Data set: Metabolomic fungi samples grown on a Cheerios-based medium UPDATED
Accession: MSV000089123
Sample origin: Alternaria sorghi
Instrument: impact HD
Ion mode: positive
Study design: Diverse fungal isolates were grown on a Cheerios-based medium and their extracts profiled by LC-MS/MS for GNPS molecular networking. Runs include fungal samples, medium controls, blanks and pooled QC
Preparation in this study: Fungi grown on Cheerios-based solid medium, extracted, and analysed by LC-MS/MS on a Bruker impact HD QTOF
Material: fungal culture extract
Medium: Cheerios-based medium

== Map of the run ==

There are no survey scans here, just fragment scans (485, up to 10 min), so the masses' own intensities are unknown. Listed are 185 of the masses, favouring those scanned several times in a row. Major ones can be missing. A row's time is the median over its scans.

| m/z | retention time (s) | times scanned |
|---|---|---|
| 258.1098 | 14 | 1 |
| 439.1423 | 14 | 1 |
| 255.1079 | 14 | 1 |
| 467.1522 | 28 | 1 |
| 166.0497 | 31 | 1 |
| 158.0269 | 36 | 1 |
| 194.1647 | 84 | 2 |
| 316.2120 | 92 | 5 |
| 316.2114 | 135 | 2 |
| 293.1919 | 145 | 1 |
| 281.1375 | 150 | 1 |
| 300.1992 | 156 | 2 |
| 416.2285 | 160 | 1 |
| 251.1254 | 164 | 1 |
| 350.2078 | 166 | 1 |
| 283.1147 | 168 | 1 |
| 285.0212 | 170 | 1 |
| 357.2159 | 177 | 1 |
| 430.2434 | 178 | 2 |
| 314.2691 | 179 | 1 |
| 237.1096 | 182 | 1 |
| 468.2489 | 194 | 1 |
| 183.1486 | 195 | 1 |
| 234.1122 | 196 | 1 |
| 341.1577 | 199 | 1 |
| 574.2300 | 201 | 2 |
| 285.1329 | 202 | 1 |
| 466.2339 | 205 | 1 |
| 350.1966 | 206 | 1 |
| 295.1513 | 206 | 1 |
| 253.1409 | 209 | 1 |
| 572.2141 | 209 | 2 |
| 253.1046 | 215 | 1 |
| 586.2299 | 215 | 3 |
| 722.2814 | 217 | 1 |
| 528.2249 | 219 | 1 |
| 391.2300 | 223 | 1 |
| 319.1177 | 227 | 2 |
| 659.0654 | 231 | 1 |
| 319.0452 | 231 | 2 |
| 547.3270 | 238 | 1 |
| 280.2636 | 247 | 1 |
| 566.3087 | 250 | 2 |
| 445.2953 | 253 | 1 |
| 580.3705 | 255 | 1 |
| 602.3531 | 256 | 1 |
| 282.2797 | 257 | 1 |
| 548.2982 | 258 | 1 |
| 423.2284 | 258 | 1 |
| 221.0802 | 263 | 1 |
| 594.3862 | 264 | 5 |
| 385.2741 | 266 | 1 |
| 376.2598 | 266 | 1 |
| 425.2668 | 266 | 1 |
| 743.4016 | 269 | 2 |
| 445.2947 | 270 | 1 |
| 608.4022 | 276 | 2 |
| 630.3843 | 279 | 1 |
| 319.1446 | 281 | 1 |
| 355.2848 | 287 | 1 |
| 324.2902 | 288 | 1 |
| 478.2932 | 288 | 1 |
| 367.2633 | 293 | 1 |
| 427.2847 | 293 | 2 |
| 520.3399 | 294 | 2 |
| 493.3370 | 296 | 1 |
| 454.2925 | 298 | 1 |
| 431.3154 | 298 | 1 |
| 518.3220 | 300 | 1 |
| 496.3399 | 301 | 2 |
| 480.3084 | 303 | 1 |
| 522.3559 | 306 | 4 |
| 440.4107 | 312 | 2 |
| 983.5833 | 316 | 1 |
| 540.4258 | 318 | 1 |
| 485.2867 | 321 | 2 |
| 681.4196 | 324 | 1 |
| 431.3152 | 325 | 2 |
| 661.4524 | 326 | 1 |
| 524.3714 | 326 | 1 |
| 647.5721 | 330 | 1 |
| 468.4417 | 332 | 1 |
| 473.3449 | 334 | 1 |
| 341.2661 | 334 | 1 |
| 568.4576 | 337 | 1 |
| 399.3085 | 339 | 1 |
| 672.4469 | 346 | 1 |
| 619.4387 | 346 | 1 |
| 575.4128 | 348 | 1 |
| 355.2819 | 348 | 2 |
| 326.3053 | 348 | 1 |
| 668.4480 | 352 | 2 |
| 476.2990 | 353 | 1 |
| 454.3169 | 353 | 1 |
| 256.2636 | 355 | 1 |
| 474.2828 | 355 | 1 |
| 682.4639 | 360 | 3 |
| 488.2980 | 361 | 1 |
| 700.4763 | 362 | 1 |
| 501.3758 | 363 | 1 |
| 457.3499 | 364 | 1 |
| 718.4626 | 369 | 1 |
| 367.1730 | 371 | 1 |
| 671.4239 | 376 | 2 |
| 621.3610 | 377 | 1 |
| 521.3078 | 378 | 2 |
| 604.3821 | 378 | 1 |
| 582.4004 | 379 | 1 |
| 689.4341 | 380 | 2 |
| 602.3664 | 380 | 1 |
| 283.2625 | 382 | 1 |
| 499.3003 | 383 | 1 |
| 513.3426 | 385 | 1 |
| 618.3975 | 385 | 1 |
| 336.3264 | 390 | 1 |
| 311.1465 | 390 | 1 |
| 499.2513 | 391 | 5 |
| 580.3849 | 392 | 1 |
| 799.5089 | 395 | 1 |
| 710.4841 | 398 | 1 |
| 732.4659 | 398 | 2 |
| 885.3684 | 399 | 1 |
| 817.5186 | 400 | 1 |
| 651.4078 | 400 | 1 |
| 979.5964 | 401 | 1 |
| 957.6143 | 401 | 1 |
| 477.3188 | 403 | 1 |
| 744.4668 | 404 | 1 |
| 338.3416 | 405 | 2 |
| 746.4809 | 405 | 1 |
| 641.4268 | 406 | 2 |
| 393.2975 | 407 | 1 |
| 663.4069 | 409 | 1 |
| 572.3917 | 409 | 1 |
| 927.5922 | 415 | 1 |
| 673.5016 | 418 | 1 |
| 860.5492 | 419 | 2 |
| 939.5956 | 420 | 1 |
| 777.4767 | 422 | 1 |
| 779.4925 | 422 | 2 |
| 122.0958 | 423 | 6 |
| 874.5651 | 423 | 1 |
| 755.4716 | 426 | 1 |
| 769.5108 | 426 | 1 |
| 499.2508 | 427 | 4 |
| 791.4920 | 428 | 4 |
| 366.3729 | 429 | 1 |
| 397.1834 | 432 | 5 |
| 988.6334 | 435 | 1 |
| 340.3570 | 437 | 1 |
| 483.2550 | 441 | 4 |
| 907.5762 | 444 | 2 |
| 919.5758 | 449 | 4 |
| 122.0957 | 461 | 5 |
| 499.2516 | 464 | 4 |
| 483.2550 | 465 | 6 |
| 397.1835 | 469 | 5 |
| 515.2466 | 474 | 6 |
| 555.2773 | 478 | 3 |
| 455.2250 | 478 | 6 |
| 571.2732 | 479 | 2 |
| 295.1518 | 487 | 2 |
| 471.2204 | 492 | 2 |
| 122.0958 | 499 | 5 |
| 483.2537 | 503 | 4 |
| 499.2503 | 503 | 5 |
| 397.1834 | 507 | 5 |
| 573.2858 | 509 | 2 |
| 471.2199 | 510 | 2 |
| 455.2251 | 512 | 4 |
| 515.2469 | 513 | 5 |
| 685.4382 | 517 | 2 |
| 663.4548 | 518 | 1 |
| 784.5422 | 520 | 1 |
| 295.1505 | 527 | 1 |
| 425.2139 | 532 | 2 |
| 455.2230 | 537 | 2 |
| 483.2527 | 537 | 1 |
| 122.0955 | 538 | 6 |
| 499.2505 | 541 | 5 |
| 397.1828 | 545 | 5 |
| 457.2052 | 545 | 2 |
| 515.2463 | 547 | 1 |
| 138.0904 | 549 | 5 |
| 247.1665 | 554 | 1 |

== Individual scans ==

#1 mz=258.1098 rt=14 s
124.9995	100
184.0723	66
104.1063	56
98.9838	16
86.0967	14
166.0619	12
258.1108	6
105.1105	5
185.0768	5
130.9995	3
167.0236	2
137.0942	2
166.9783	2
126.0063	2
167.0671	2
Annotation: C8H20NO6P, seen as [M+H]+. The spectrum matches Glycero-3-phosphocholine, C[N+](C)(C)CCOP(=O)([O-])OCC(O)CO (MSI level 2). Belongs to Glycerophospholipids.
Assigned peaks:
- 86.0967 = C5H12N+
- 98.9838 = H4O4P+
- 104.1063 = C5H14NO+ choline
- 124.9995 = C2H6O4P+
- 166.0619 = C5H13NO3P+ loss of C3H8O3
- 184.0723 = C5H15NO4P+ phosphocholine head group
- 258.1108 = C8H21NO6P+ (precursor)

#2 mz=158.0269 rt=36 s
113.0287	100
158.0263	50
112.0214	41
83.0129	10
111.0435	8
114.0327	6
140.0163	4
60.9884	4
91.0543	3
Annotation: Likely Cc1ncsc1CC(=O)O (C6H7NO2S, [M+H]+). (p = 0.74).
Possible structures for C6H7NO2S [M+H]+ (probability):
- Cc1ncsc1CC(=O)O: 0.74
- other: 0.26
Assigned peaks:
- 83.0129 = C4H3O2+ loss of C2H5NS
- 111.0435 = C6H7O2+ loss of HNS
- 112.0214 = C5H6NS+ loss of CH2O2
- 140.0163 = C6H6NOS+ loss of H2O
- 158.0263 = C6H8NO2S+ (precursor)

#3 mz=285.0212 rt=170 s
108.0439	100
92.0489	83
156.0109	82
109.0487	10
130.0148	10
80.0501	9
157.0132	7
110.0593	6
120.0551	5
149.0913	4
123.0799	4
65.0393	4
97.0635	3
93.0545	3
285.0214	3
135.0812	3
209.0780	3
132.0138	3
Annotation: C10H9ClN4O2S, seen as [M+H]+. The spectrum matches Sulfachloropyridazine, n1nc(NS(=O)(=O)c2ccc(N)cc2)ccc1Cl (MSI level 2). Belongs to Benzene and substituted derivatives.
Assigned peaks:
- 65.0393 = C5H5+
- 80.0501 = C5H6N+
- 92.0489 = C6H6N+
- 108.0439 = C6H6NO+
- 110.0593 = C6H8NO+
- 120.0551 = C6H6N3+
- 156.0109 = C6H6NO2S+
- 285.0214 = C10H10ClN4O2S+ (precursor)

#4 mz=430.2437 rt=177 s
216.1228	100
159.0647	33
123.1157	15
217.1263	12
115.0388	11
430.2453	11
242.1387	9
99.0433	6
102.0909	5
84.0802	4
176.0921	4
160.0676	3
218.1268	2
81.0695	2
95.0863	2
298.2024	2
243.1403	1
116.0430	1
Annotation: Likely COC(=O)CCC(=O)OCCN1C(C)(C)CC(OC(=O)CCC(=O)OC)CC1(C)C (C21H35NO8, [M+H]+). (p = 0.78). Likely class: Carboxylic acids and derivatives.
Possible structures for C21H35NO8 [M+H]+ (probability):
- COC(=O)CCC(=O)OCCN1C(C)(C)CC(OC(=O)CCC(=O)OC)CC1(C)C: 0.78
- other: 0.22
Assigned peaks:
- 99.0433 = C5H7O2+
- 102.0909 = C5H12NO+
- 115.0388 = C5H7O3+
- 123.1157 = C9H15+
- 159.0647 = C7H11O4+
- 216.1228 = C10H18NO4+
- 242.1387 = C12H20NO4+
- 430.2453 = C21H36NO8+ (precursor)

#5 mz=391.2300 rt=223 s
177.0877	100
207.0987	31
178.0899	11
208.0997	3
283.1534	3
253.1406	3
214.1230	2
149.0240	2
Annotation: [M+H]+ of C15H30N6O6: Hexa(methoxymethyl)melamine, COCN(COC)c1nc(N(COC)COC)nc(N(COC)COC)n1. (p = 0.92). Likely class: Organonitrogen compounds.
Possible structures for C15H30N6O6 [M+H]+ (probability):
- Hexa(methoxymethyl)melamine, COCN(COC)c1nc(N(COC)COC)nc(N(COC)COC)n1: 0.92
- other: 0.08
Assigned peaks:
- 207.0987 = C8H11N6O+

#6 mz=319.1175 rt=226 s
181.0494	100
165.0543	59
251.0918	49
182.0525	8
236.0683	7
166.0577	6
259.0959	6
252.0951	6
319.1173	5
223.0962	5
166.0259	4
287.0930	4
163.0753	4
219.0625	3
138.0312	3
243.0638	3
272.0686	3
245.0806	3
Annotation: Dechlorogriseofulvin, C17H18O6, [M+H]+, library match (level 2). SMILES COC1=CC(=O)CC(C)C12Oc1cc(OC)cc(OC)c1C2=O. Compound class: Organoheterocyclic compounds / Benzofurans.
Assigned peaks:
- 163.0753 = C10H11O2+
- 165.0543 = C9H9O3+
- 181.0494 = C9H9O4+
- 223.0962 = C12H15O4+ loss of C5H4O2
- 243.0638 = C14H11O4+ loss of C3H8O2
- 245.0806 = C14H13O4+ loss of C3H6O2
- 251.0918 = C13H15O5+ loss of C4H4O
- 259.0959 = C15H15O4+ loss of C2H4O2
- 319.1173 = C17H19O6+ (precursor)

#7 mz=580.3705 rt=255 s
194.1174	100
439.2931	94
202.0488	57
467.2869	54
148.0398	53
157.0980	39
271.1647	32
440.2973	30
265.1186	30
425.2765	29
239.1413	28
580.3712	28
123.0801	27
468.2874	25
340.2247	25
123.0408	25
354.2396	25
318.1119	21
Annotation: Likely destruxin B2, CC(C)CC1OC(=O)CCNC(=O)C(C)N(C)C(=O)C(C(C)C)N(C)C(=O)C(C(C)C)NC(=O)C2CCCN2C1=O or a close isomer (C29H49N5O7, [M+H]+). (p = 0.84). Likely class: Peptidomimetics.
Possible structures for C29H49N5O7 [M+H]+ (probability):
- destruxin B2, CC(C)CC1OC(=O)CCNC(=O)C(C)N(C)C(=O)C(C(C)C)N(C)C(=O)C(C(C)C)NC(=O)C2CCCN2C1=O: 0.31
- other: 0.69
Assigned peaks:
- 148.0398 = C8H6NO2+
- 157.0980 = C7H13N2O2+
- 194.1174 = C11H16NO2+
- 202.0488 = C11H8NO3+
- 239.1413 = C17H19O+
- 265.1186 = C13H17N2O4+
- 271.1647 = C13H23N2O4+
- 318.1119 = C20H16NO3+
- 580.3712 = C29H50N5O7+ (precursor)

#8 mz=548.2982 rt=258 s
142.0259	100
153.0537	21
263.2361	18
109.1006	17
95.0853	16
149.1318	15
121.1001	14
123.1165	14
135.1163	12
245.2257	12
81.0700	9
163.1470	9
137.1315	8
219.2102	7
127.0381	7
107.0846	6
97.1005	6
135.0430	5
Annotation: [M+H]+ of C26H46NO9P; best candidate, uncertain: AKML D, CC1CCCC=CCCCCCCCCC(O)C(O)C2OC2C(OP(=O)(O)OCCN)CC=CC(=O)O1. (p = 0.65).
Possible structures for C26H46NO9P [M+H]+ (probability):
- AKML D, CC1CCCC=CCCCCCCCCC(O)C(O)C2OC2C(OP(=O)(O)OCCN)CC=CC(=O)O1: 0.65
- other: 0.35
Assigned peaks:
- 81.0700 = C6H9+
- 95.0853 = C7H11+
- 97.1005 = C7H13+
- 107.0846 = C8H11+
- 109.1006 = C8H13+
- 121.1001 = C9H13+
- 123.1165 = C9H15+
- 127.0381 = C6H7O3+
- 135.0430 = C8H7O2+
- 135.1163 = C10H15+
- 137.1315 = C10H17+
- 142.0259 = C2H9NO4P+
- 149.1318 = C11H17+
- 153.0537 = C8H9O3+
- 163.1470 = C12H19+
- 219.2102 = C16H27+
- 245.2257 = C18H29+
- 263.2361 = C18H31O+

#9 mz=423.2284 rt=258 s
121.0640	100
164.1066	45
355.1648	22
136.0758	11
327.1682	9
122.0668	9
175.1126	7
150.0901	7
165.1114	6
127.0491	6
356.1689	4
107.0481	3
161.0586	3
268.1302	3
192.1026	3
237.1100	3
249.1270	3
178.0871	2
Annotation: Likely Alternarizine B, COc1ccc(CC2C(=O)NC(Cc3ccc(OCC=C(C)C)cc3)C(=O)N2C)cc1 or a close isomer (C25H30N2O4, [M+H]+). (p = 0.73). Likely class: Carboxylic acids and derivatives.
Assigned peaks:
- 121.0640 = C8H9O+
- 127.0491 = C5H7N2O2+
- 136.0758 = C8H10NO+
- 150.0901 = C9H12NO+
- 164.1066 = C10H14NO+
- 327.1682 = C19H23N2O3+ loss of C6H8O
- 355.1648 = C20H23N2O4+ loss of C5H8

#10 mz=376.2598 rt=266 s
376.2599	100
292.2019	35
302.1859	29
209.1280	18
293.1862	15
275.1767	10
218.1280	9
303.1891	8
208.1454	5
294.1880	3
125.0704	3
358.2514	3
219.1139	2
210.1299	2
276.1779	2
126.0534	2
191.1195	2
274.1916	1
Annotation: Likely CC(C)(C)C(=O)Nc1cc(NC(=O)C(C)(C)C)cc(NC(=O)C(C)(C)C)c1 (C21H33N3O3, [M+H]+). (p = 0.71). Likely class: Benzene and substituted derivatives.
Possible structures for C21H33N3O3 [M+H]+ (probability):
- CC(C)(C)C(=O)Nc1cc(NC(=O)C(C)(C)C)cc(NC(=O)C(C)(C)C)c1: 0.71
- other: 0.29
Assigned peaks:
- 125.0704 = C6H9N2O+
- 126.0534 = C6H8NO2+
- 209.1280 = C11H17N2O2+
- 218.1280 = C12H16N3O+
- 275.1767 = C16H23N2O2+
- 292.2019 = C16H26N3O2+ loss of C5H8O
- 293.1862 = C16H25N2O3+ loss of C5H9N
- 302.1859 = C17H24N3O2+ loss of C4H10O
- 376.2599 = C21H34N3O3+ (precursor)

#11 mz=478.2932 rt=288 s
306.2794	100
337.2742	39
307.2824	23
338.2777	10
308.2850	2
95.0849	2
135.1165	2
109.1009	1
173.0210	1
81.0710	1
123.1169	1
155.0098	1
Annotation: Fragments are those of a lysophosphatidylethanolamine. Mass fits LPE 18:2, C23H44NO7P, as [M+H]+.
Assigned peaks:
- 306.2794 = C20H36NO+
- 337.2742 = C21H37O3+

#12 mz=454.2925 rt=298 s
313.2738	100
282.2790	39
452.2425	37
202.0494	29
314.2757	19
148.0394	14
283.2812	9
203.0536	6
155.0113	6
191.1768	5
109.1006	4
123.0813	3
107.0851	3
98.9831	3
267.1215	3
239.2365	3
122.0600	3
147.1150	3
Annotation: Fragments are those of a lysophosphatidylethanolamine. Mass fits LPE 16:0, C21H44NO7P, as [M+H]+.
Assigned peaks:
- 148.0394 = C8H6NO2+
- 282.2790 = C18H36NO+
- 313.2738 = C19H37O3+

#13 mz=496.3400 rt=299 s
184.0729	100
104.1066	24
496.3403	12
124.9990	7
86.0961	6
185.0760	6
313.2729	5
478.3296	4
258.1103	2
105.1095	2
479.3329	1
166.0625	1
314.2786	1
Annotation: Lipid: LPC 16:0 (C24H50NO7P, [M+H]+).
Assigned peaks:
- 86.0961 = C5H12N+
- 104.1066 = C5H14NO+
- 124.9990 = C2H6O4P+
- 184.0729 = C5H15NO4P+
- 313.2729 = C19H37O3+
- 496.3403 = C24H51NO7P+ (precursor)

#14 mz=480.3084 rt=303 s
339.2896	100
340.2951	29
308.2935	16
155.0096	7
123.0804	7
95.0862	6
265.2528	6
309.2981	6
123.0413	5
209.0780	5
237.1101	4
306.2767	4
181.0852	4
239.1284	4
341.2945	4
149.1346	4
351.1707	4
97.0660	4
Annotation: Lipid: LPE 18:1 (C23H46NO7P, [M+H]+).
Assigned peaks:
- 95.0862 = C7H11+
- 155.0096 = C3H8O5P+
- 239.1284 = C13H19O4+
- 265.2528 = C18H33O+
- 306.2767 = C20H36NO+
- 308.2935 = C20H38NO+
- 339.2896 = C21H39O3+

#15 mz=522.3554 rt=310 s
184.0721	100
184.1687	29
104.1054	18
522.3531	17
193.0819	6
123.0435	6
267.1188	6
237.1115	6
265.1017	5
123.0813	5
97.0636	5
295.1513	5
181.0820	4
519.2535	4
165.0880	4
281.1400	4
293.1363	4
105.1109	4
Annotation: Level 3: LPC 18:1 | C26H52NO7P | [M+H]+.
Assigned peaks:
- 97.0636 = C6H9O+
- 184.0721 = C5H15NO4P+
- 184.1687 = C11H22NO+
- 522.3531 = C26H53NO7P+ (precursor)

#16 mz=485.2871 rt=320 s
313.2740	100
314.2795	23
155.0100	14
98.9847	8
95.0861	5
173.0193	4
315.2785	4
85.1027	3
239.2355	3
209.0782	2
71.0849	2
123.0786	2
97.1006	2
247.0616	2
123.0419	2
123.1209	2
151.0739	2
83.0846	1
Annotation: C22H45O9P, [M+H]+: LPG 16:0 or an isomer (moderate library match). The spectrum gives chain length, not branching or attachment site. Compound class: lysophosphatidylglycerol.
Assigned peaks:
- 155.0100 = C3H8O5P+
- 173.0193 = C3H10O6P+
- 239.2355 = C16H31O+
- 313.2740 = C19H37O3+

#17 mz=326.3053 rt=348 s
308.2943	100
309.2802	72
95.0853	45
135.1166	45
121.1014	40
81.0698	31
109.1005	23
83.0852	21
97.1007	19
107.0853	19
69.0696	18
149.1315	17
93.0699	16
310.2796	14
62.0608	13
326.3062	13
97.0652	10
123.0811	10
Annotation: A weak lead: NAE 18:1, C20H39NO2, [M+H]+. (p = 0.51).
Assigned peaks:
- 62.0608 = C2H8NO+
- 69.0696 = C5H9+
- 81.0698 = C6H9+
- 83.0852 = C6H11+
- 93.0699 = C7H9+
- 95.0853 = C7H11+
- 97.0652 = C6H9O+
- 97.1007 = C7H13+
- 107.0853 = C8H11+
- 109.1005 = C8H13+
- 121.1014 = C9H13+
- 135.1166 = C10H15+
- 149.1315 = C11H17+
- 308.2943 = C20H38NO+ loss of H2O
- 309.2802 = C20H37O2+ loss of NH3
- 326.3062 = C20H40NO2+ (precursor)

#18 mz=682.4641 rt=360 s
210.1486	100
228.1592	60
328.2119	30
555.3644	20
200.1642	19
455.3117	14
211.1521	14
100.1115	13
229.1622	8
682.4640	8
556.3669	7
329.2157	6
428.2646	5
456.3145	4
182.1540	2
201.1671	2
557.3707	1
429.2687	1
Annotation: [M+H]+ of Enniatin A (C36H63N3O9); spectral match. C(C)(C)C1OC(=O)C(C(C)CC)N(C)C(=O)C(C(C)C)OC(=O)C(C(C)CC)N(C)C(=O)C(C(C)C)OC(=O)C(C(C)CC)N(C)C1=O A positional isomer or stereoisomer could give the same spectrum. Class: Organic acids and derivatives > Peptidomimetics.
Assigned peaks:
- 100.1115 = C6H14N+
- 182.1540 = C11H20NO+
- 200.1642 = C11H22NO2+
- 210.1486 = C12H20NO2+
- 228.1592 = C12H22NO3+
- 328.2119 = C17H30NO5+
- 428.2646 = C22H38NO7+
- 455.3117 = C24H43N2O6+
- 682.4640 = C36H64N3O9+ (precursor)

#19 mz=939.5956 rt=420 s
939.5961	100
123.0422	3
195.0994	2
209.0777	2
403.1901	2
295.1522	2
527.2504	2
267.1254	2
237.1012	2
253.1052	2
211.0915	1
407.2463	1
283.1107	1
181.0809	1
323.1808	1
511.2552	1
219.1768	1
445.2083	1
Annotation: [M+Na]+ of C56H84O10; best candidate, uncertain: CC(C)(C)c1cc(CCC(=O)OCC(CO)(COC(=O)CCc2cc(C(C)(C)C)c(O)c(C(C)(C)C)c2)COC(=O)CCc2cc(C(C)(C)C)c(O)c(C(C)(C)C)c2)cc(C(C)(C)C)c1O. Another ion of the same compound would help confirm this. (p = 0.68).
Assigned peaks:
- 445.2083 = C21H33O10+
- 511.2552 = C26H39O10+
- 939.5961 = C56H84NaO10+ (precursor)

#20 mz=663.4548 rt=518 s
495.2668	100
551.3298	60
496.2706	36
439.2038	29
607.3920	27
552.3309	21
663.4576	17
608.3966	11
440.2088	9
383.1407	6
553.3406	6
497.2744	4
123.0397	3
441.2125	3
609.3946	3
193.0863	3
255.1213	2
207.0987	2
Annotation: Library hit: Tris(2,4-di-tert-butylphenyl)phosphate; C42H63O4P; [M+H]+; CC(C)(C)c1cc(C(C)(C)C)ccc1OP(=O)(Oc1ccc(C(C)(C)C)cc1C(C)(C)C)Oc1ccc(C(C)(C)C)cc1C(C)(C)C. Compound class: Organic phosphoric acids and derivatives.
Assigned peaks:
- 383.1407 = C22H24O4P+
- 439.2038 = C26H32O4P+
- 495.2668 = C30H40O4P+
- 551.3298 = C34H48O4P+
- 553.3406 = C34H50O4P+
- 607.3920 = C38H56O4P+ loss of C4H8
- 663.4576 = C42H64O4P+ (precursor)

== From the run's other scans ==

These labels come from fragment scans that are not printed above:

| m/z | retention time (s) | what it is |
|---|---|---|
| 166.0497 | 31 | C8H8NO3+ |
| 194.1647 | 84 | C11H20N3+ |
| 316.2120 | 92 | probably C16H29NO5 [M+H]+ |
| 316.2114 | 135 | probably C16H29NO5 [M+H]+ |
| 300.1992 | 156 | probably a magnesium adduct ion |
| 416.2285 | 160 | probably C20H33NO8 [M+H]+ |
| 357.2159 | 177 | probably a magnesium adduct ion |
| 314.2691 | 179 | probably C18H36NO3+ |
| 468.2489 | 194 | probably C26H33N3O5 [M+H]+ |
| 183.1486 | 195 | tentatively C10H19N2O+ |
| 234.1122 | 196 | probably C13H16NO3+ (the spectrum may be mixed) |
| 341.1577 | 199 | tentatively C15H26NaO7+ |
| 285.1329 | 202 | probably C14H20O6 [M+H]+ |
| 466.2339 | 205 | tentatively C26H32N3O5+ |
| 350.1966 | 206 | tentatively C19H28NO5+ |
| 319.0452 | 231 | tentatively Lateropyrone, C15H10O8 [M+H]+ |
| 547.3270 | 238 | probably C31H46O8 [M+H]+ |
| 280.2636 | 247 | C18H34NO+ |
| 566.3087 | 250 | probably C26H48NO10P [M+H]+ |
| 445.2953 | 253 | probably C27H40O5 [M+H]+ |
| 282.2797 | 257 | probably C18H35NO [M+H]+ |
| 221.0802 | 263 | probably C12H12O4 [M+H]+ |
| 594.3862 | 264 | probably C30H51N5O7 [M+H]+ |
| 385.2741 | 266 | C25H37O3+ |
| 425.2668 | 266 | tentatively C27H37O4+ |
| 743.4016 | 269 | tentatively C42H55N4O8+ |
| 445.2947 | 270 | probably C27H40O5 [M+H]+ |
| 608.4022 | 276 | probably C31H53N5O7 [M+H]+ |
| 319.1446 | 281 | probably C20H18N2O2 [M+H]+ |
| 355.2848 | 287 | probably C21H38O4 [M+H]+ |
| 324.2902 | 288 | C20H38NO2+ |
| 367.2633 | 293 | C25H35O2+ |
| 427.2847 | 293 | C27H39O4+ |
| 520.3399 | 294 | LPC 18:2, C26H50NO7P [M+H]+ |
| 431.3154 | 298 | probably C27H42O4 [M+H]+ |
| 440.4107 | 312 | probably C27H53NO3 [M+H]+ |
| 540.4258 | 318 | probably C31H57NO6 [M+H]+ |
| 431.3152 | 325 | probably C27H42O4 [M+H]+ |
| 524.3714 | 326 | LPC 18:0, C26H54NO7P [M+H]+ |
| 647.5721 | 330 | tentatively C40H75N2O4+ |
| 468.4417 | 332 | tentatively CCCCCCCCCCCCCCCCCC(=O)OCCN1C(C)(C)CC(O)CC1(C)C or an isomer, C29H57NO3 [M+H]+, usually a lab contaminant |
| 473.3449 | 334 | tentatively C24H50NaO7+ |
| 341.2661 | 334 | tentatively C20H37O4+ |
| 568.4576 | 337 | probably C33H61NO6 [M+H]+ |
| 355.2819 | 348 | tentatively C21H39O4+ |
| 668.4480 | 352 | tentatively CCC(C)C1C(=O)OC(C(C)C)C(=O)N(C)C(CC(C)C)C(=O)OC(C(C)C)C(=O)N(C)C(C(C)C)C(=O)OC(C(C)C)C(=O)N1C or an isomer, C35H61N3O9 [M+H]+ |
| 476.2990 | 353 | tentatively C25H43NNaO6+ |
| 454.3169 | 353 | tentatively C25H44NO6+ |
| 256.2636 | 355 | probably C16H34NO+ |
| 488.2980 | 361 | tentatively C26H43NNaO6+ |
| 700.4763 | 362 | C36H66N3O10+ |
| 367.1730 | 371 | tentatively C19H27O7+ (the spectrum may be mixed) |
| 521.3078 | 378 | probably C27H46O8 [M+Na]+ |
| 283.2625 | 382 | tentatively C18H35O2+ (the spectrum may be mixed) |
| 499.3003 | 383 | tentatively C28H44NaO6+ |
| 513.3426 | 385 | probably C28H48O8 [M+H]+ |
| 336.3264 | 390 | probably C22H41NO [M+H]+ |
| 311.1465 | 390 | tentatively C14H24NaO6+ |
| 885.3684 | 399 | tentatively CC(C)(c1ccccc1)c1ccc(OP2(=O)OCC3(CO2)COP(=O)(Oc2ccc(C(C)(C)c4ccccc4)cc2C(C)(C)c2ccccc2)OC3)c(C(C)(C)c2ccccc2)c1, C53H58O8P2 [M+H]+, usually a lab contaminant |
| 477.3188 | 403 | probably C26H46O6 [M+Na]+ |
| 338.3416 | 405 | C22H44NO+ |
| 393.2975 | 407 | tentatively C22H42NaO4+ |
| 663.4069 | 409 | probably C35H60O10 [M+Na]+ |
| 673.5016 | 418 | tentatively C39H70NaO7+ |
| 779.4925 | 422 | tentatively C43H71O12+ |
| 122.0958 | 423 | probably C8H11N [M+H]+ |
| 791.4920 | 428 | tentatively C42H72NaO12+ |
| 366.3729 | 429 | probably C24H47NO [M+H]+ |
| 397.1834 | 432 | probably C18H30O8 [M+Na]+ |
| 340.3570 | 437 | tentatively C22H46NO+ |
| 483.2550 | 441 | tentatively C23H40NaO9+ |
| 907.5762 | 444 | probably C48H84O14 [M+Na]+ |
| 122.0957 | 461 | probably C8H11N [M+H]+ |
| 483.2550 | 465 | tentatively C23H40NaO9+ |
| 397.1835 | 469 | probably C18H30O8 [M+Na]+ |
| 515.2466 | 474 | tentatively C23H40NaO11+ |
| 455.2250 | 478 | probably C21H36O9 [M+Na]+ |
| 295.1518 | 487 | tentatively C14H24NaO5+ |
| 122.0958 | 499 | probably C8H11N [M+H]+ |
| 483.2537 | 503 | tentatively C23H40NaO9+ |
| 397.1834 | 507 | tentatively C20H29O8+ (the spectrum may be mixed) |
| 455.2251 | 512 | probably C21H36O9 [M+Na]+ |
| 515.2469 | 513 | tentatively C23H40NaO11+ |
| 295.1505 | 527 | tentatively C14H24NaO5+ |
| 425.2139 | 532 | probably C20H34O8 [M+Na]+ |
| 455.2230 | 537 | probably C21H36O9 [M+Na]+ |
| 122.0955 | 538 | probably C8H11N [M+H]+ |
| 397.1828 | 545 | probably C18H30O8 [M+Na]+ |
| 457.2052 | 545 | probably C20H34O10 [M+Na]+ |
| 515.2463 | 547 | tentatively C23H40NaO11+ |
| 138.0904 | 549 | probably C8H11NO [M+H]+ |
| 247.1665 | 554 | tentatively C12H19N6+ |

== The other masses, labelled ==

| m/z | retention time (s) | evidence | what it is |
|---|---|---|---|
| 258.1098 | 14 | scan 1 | putatively Glycero-3-phosphocholine, C8H20NO6P [M+H]+ |
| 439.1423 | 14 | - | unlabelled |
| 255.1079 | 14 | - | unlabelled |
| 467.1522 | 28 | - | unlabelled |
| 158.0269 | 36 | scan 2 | likely Cc1ncsc1CC(=O)O, C6H7NO2S [M+H]+ |
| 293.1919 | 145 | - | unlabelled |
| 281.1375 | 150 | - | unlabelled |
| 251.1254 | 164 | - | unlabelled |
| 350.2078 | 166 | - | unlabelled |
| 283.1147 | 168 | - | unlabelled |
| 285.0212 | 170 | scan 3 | putatively Sulfachloropyridazine, C10H9ClN4O2S [M+H]+, often an added standard |
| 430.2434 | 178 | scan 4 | likely COC(=O)CCC(=O)OCCN1C(C)(C)CC(OC(=O)CCC(=O)OC)CC1(C)C, C21H35NO8 [M+H]+, usually a lab contaminant |
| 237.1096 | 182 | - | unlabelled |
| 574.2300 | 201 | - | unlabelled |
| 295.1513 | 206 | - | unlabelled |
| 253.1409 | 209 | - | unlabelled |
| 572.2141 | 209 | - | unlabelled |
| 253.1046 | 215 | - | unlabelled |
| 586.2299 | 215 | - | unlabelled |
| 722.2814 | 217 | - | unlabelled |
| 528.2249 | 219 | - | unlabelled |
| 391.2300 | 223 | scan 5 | Hexa(methoxymethyl)melamine, C15H30N6O6 [M+H]+, usually a lab contaminant |
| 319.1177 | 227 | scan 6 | putatively Dechlorogriseofulvin, C17H18O6 [M+H]+ |
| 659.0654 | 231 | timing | probably [2M+Na]+ of the molecule that gives 319.0452 (tentatively Lateropyrone) |
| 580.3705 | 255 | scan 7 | likely destruxin B2 or an isomer, C29H49N5O7 [M+H]+ |
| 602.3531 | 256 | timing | probably [M+Na]+ of the molecule that gives 580.3705 (likely destruxin B2 or an isomer) |
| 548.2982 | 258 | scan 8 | tentatively AKML D, C26H46NO9P [M+H]+ |
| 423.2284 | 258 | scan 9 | likely Alternarizine B or an isomer, C25H30N2O4 [M+H]+ |
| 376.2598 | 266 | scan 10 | likely CC(C)(C)C(=O)Nc1cc(NC(=O)C(C)(C)C)cc(NC(=O)C(C)(C)C)c1, C21H33N3O3 [M+H]+, usually a lab contaminant |
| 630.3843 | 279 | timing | probably [M+Na]+ of the molecule that gives 608.4022 (C31H53N5O7) |
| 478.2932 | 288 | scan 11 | LPE 18:2, C23H44NO7P [M+H]+ |
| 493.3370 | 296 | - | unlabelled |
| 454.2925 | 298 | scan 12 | LPE 16:0, C21H44NO7P [M+H]+ |
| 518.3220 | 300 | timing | probably [M+Na]+ of the molecule that gives 496.3399 (LPC 16:0) |
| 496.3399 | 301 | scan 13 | LPC 16:0, C24H50NO7P [M+H]+ |
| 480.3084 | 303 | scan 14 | LPE 18:1, C23H46NO7P [M+H]+ |
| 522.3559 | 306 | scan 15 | LPC 18:1, C26H52NO7P [M+H]+ |
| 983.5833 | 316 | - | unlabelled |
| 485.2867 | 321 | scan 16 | tentatively LPG 16:0 or an isomer, C22H45O9P [M+H]+ |
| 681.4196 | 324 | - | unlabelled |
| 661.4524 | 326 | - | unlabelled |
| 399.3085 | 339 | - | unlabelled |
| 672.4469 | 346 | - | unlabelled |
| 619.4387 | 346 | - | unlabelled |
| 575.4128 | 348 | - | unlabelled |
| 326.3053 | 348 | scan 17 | tentatively NAE 18:1, C20H39NO2 [M+H]+ |
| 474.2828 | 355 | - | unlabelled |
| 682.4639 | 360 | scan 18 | putatively Enniatin A or an isomer, C36H63N3O9 [M+H]+ |
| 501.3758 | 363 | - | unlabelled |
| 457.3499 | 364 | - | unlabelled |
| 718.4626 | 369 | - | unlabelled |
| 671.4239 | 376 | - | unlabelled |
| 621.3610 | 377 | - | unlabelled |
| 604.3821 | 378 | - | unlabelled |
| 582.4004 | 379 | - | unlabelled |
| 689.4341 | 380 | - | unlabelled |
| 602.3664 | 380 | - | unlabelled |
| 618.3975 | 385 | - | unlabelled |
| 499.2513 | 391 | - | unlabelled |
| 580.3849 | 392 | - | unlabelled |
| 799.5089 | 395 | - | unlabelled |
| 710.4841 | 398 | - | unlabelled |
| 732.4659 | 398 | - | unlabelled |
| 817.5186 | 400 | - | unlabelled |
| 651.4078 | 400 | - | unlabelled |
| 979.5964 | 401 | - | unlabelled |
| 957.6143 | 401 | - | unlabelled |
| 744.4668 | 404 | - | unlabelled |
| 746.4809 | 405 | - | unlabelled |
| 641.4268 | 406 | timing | probably [M+H]+ of the molecule that gives 663.4069 (C35H60O10) |
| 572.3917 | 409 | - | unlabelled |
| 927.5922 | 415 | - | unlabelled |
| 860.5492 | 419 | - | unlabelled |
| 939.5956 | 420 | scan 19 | tentatively CC(C)(C)c1cc(CCC(=O)OCC(CO)(COC(=O)CCc2cc(C(C)(C)C)c(O)c(C(C)(C)C)c2)COC(=O)CCc2cc(C(C)(C)C)c(O)c(C(C)(C)C)c2)cc(C(C)(C)C)c1O, C56H84O10 [M+Na]+, usually a lab contaminant |
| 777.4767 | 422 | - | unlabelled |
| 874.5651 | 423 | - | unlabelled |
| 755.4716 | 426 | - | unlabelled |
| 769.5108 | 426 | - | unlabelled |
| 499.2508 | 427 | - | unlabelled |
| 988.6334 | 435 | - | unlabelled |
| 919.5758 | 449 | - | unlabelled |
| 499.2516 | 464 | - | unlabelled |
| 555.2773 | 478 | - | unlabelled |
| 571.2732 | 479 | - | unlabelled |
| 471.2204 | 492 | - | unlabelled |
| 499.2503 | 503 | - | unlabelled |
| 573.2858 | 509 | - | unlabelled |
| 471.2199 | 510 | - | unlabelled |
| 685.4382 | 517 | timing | probably [M+Na]+ of the molecule that gives 663.4548 (putatively Tris(2,4-di-tert-butylphenyl)phosphate), usually a lab contaminant |
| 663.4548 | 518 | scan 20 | putatively Tris(2,4-di-tert-butylphenyl)phosphate, C42H63O4P [M+H]+, usually a lab contaminant |
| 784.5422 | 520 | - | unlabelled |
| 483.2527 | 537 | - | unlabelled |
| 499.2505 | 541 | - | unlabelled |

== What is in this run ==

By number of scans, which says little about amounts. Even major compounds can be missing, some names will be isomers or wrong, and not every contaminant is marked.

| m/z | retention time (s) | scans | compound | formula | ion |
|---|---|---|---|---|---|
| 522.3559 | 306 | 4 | LPC 18:1 | C26H52NO7P | [M+H]+ |
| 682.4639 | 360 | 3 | putatively Enniatin A or an isomer | C36H63N3O9 | [M+H]+ |
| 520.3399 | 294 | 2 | LPC 18:2 | C26H50NO7P | [M+H]+ |
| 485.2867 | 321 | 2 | tentatively LPG 16:0 or an isomer | C22H45O9P | [M+H]+ |
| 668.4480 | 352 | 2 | tentatively CCC(C)C1C(=O)OC(C(C)C)C(=O)N(C)C(CC(C)C)C(=O)OC(C(C)C)C(=O)N(C)C(C(C)C)C(=O)OC(C(C)C)C(=O)N1C or an isomer | C35H61N3O9 | [M+H]+ |
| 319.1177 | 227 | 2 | putatively Dechlorogriseofulvin | C17H18O6 | [M+H]+ |
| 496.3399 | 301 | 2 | LPC 16:0 | C24H50NO7P | [M+H]+ |
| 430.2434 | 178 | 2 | likely COC(=O)CCC(=O)OCCN1C(C)(C)CC(OC(=O)CCC(=O)OC)CC1(C)C, usually a lab contaminant | C21H35NO8 | [M+H]+ |
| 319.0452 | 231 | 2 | tentatively Lateropyrone | C15H10O8 | [M+H]+ |
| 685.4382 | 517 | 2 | putatively Tris(2,4-di-tert-butylphenyl)phosphate, usually a lab contaminant | C42H63O4P | probably [M+Na]+ |
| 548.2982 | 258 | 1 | tentatively AKML D | C26H46NO9P | [M+H]+ |
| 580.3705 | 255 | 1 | likely destruxin B2 or an isomer | C29H49N5O7 | [M+H]+ |
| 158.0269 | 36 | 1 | likely Cc1ncsc1CC(=O)O | C6H7NO2S | [M+H]+ |
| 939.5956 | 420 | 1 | tentatively CC(C)(C)c1cc(CCC(=O)OCC(CO)(COC(=O)CCc2cc(C(C)(C)C)c(O)c(C(C)(C)C)c2)COC(=O)CCc2cc(C(C)(C)C)c(O)c(C(C)(C)C)c2)cc(C(C)(C)C)c1O, usually a lab contaminant | C56H84O10 | [M+Na]+ |
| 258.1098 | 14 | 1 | putatively Glycero-3-phosphocholine | C8H20NO6P | [M+H]+ |
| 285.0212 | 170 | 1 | putatively Sulfachloropyridazine, often an added standard | C10H9ClN4O2S | [M+H]+ |
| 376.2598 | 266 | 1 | likely CC(C)(C)C(=O)Nc1cc(NC(=O)C(C)(C)C)cc(NC(=O)C(C)(C)C)c1, usually a lab contaminant | C21H33N3O3 | [M+H]+ |
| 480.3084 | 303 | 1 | LPE 18:1 | C23H46NO7P | [M+H]+ |
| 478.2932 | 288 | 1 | LPE 18:2 | C23H44NO7P | [M+H]+ |
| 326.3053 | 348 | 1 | tentatively NAE 18:1 | C20H39NO2 | [M+H]+ |
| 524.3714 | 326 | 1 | LPC 18:0 | C26H54NO7P | [M+H]+ |
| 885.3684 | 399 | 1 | tentatively CC(C)(c1ccccc1)c1ccc(OP2(=O)OCC3(CO2)COP(=O)(Oc2ccc(C(C)(C)c4ccccc4)cc2C(C)(C)c2ccccc2)OC3)c(C(C)(C)c2ccccc2)c1, usually a lab contaminant | C53H58O8P2 | [M+H]+ |
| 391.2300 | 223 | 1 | Hexa(methoxymethyl)melamine, usually a lab contaminant | C15H30N6O6 | [M+H]+ |
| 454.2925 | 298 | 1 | LPE 16:0 | C21H44NO7P | [M+H]+ |
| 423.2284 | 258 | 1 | likely Alternarizine B or an isomer | C25H30N2O4 | [M+H]+ |
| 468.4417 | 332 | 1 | tentatively CCCCCCCCCCCCCCCCCC(=O)OCCN1C(C)(C)CC(O)CC1(C)C or an isomer, usually a lab contaminant | C29H57NO3 | [M+H]+ |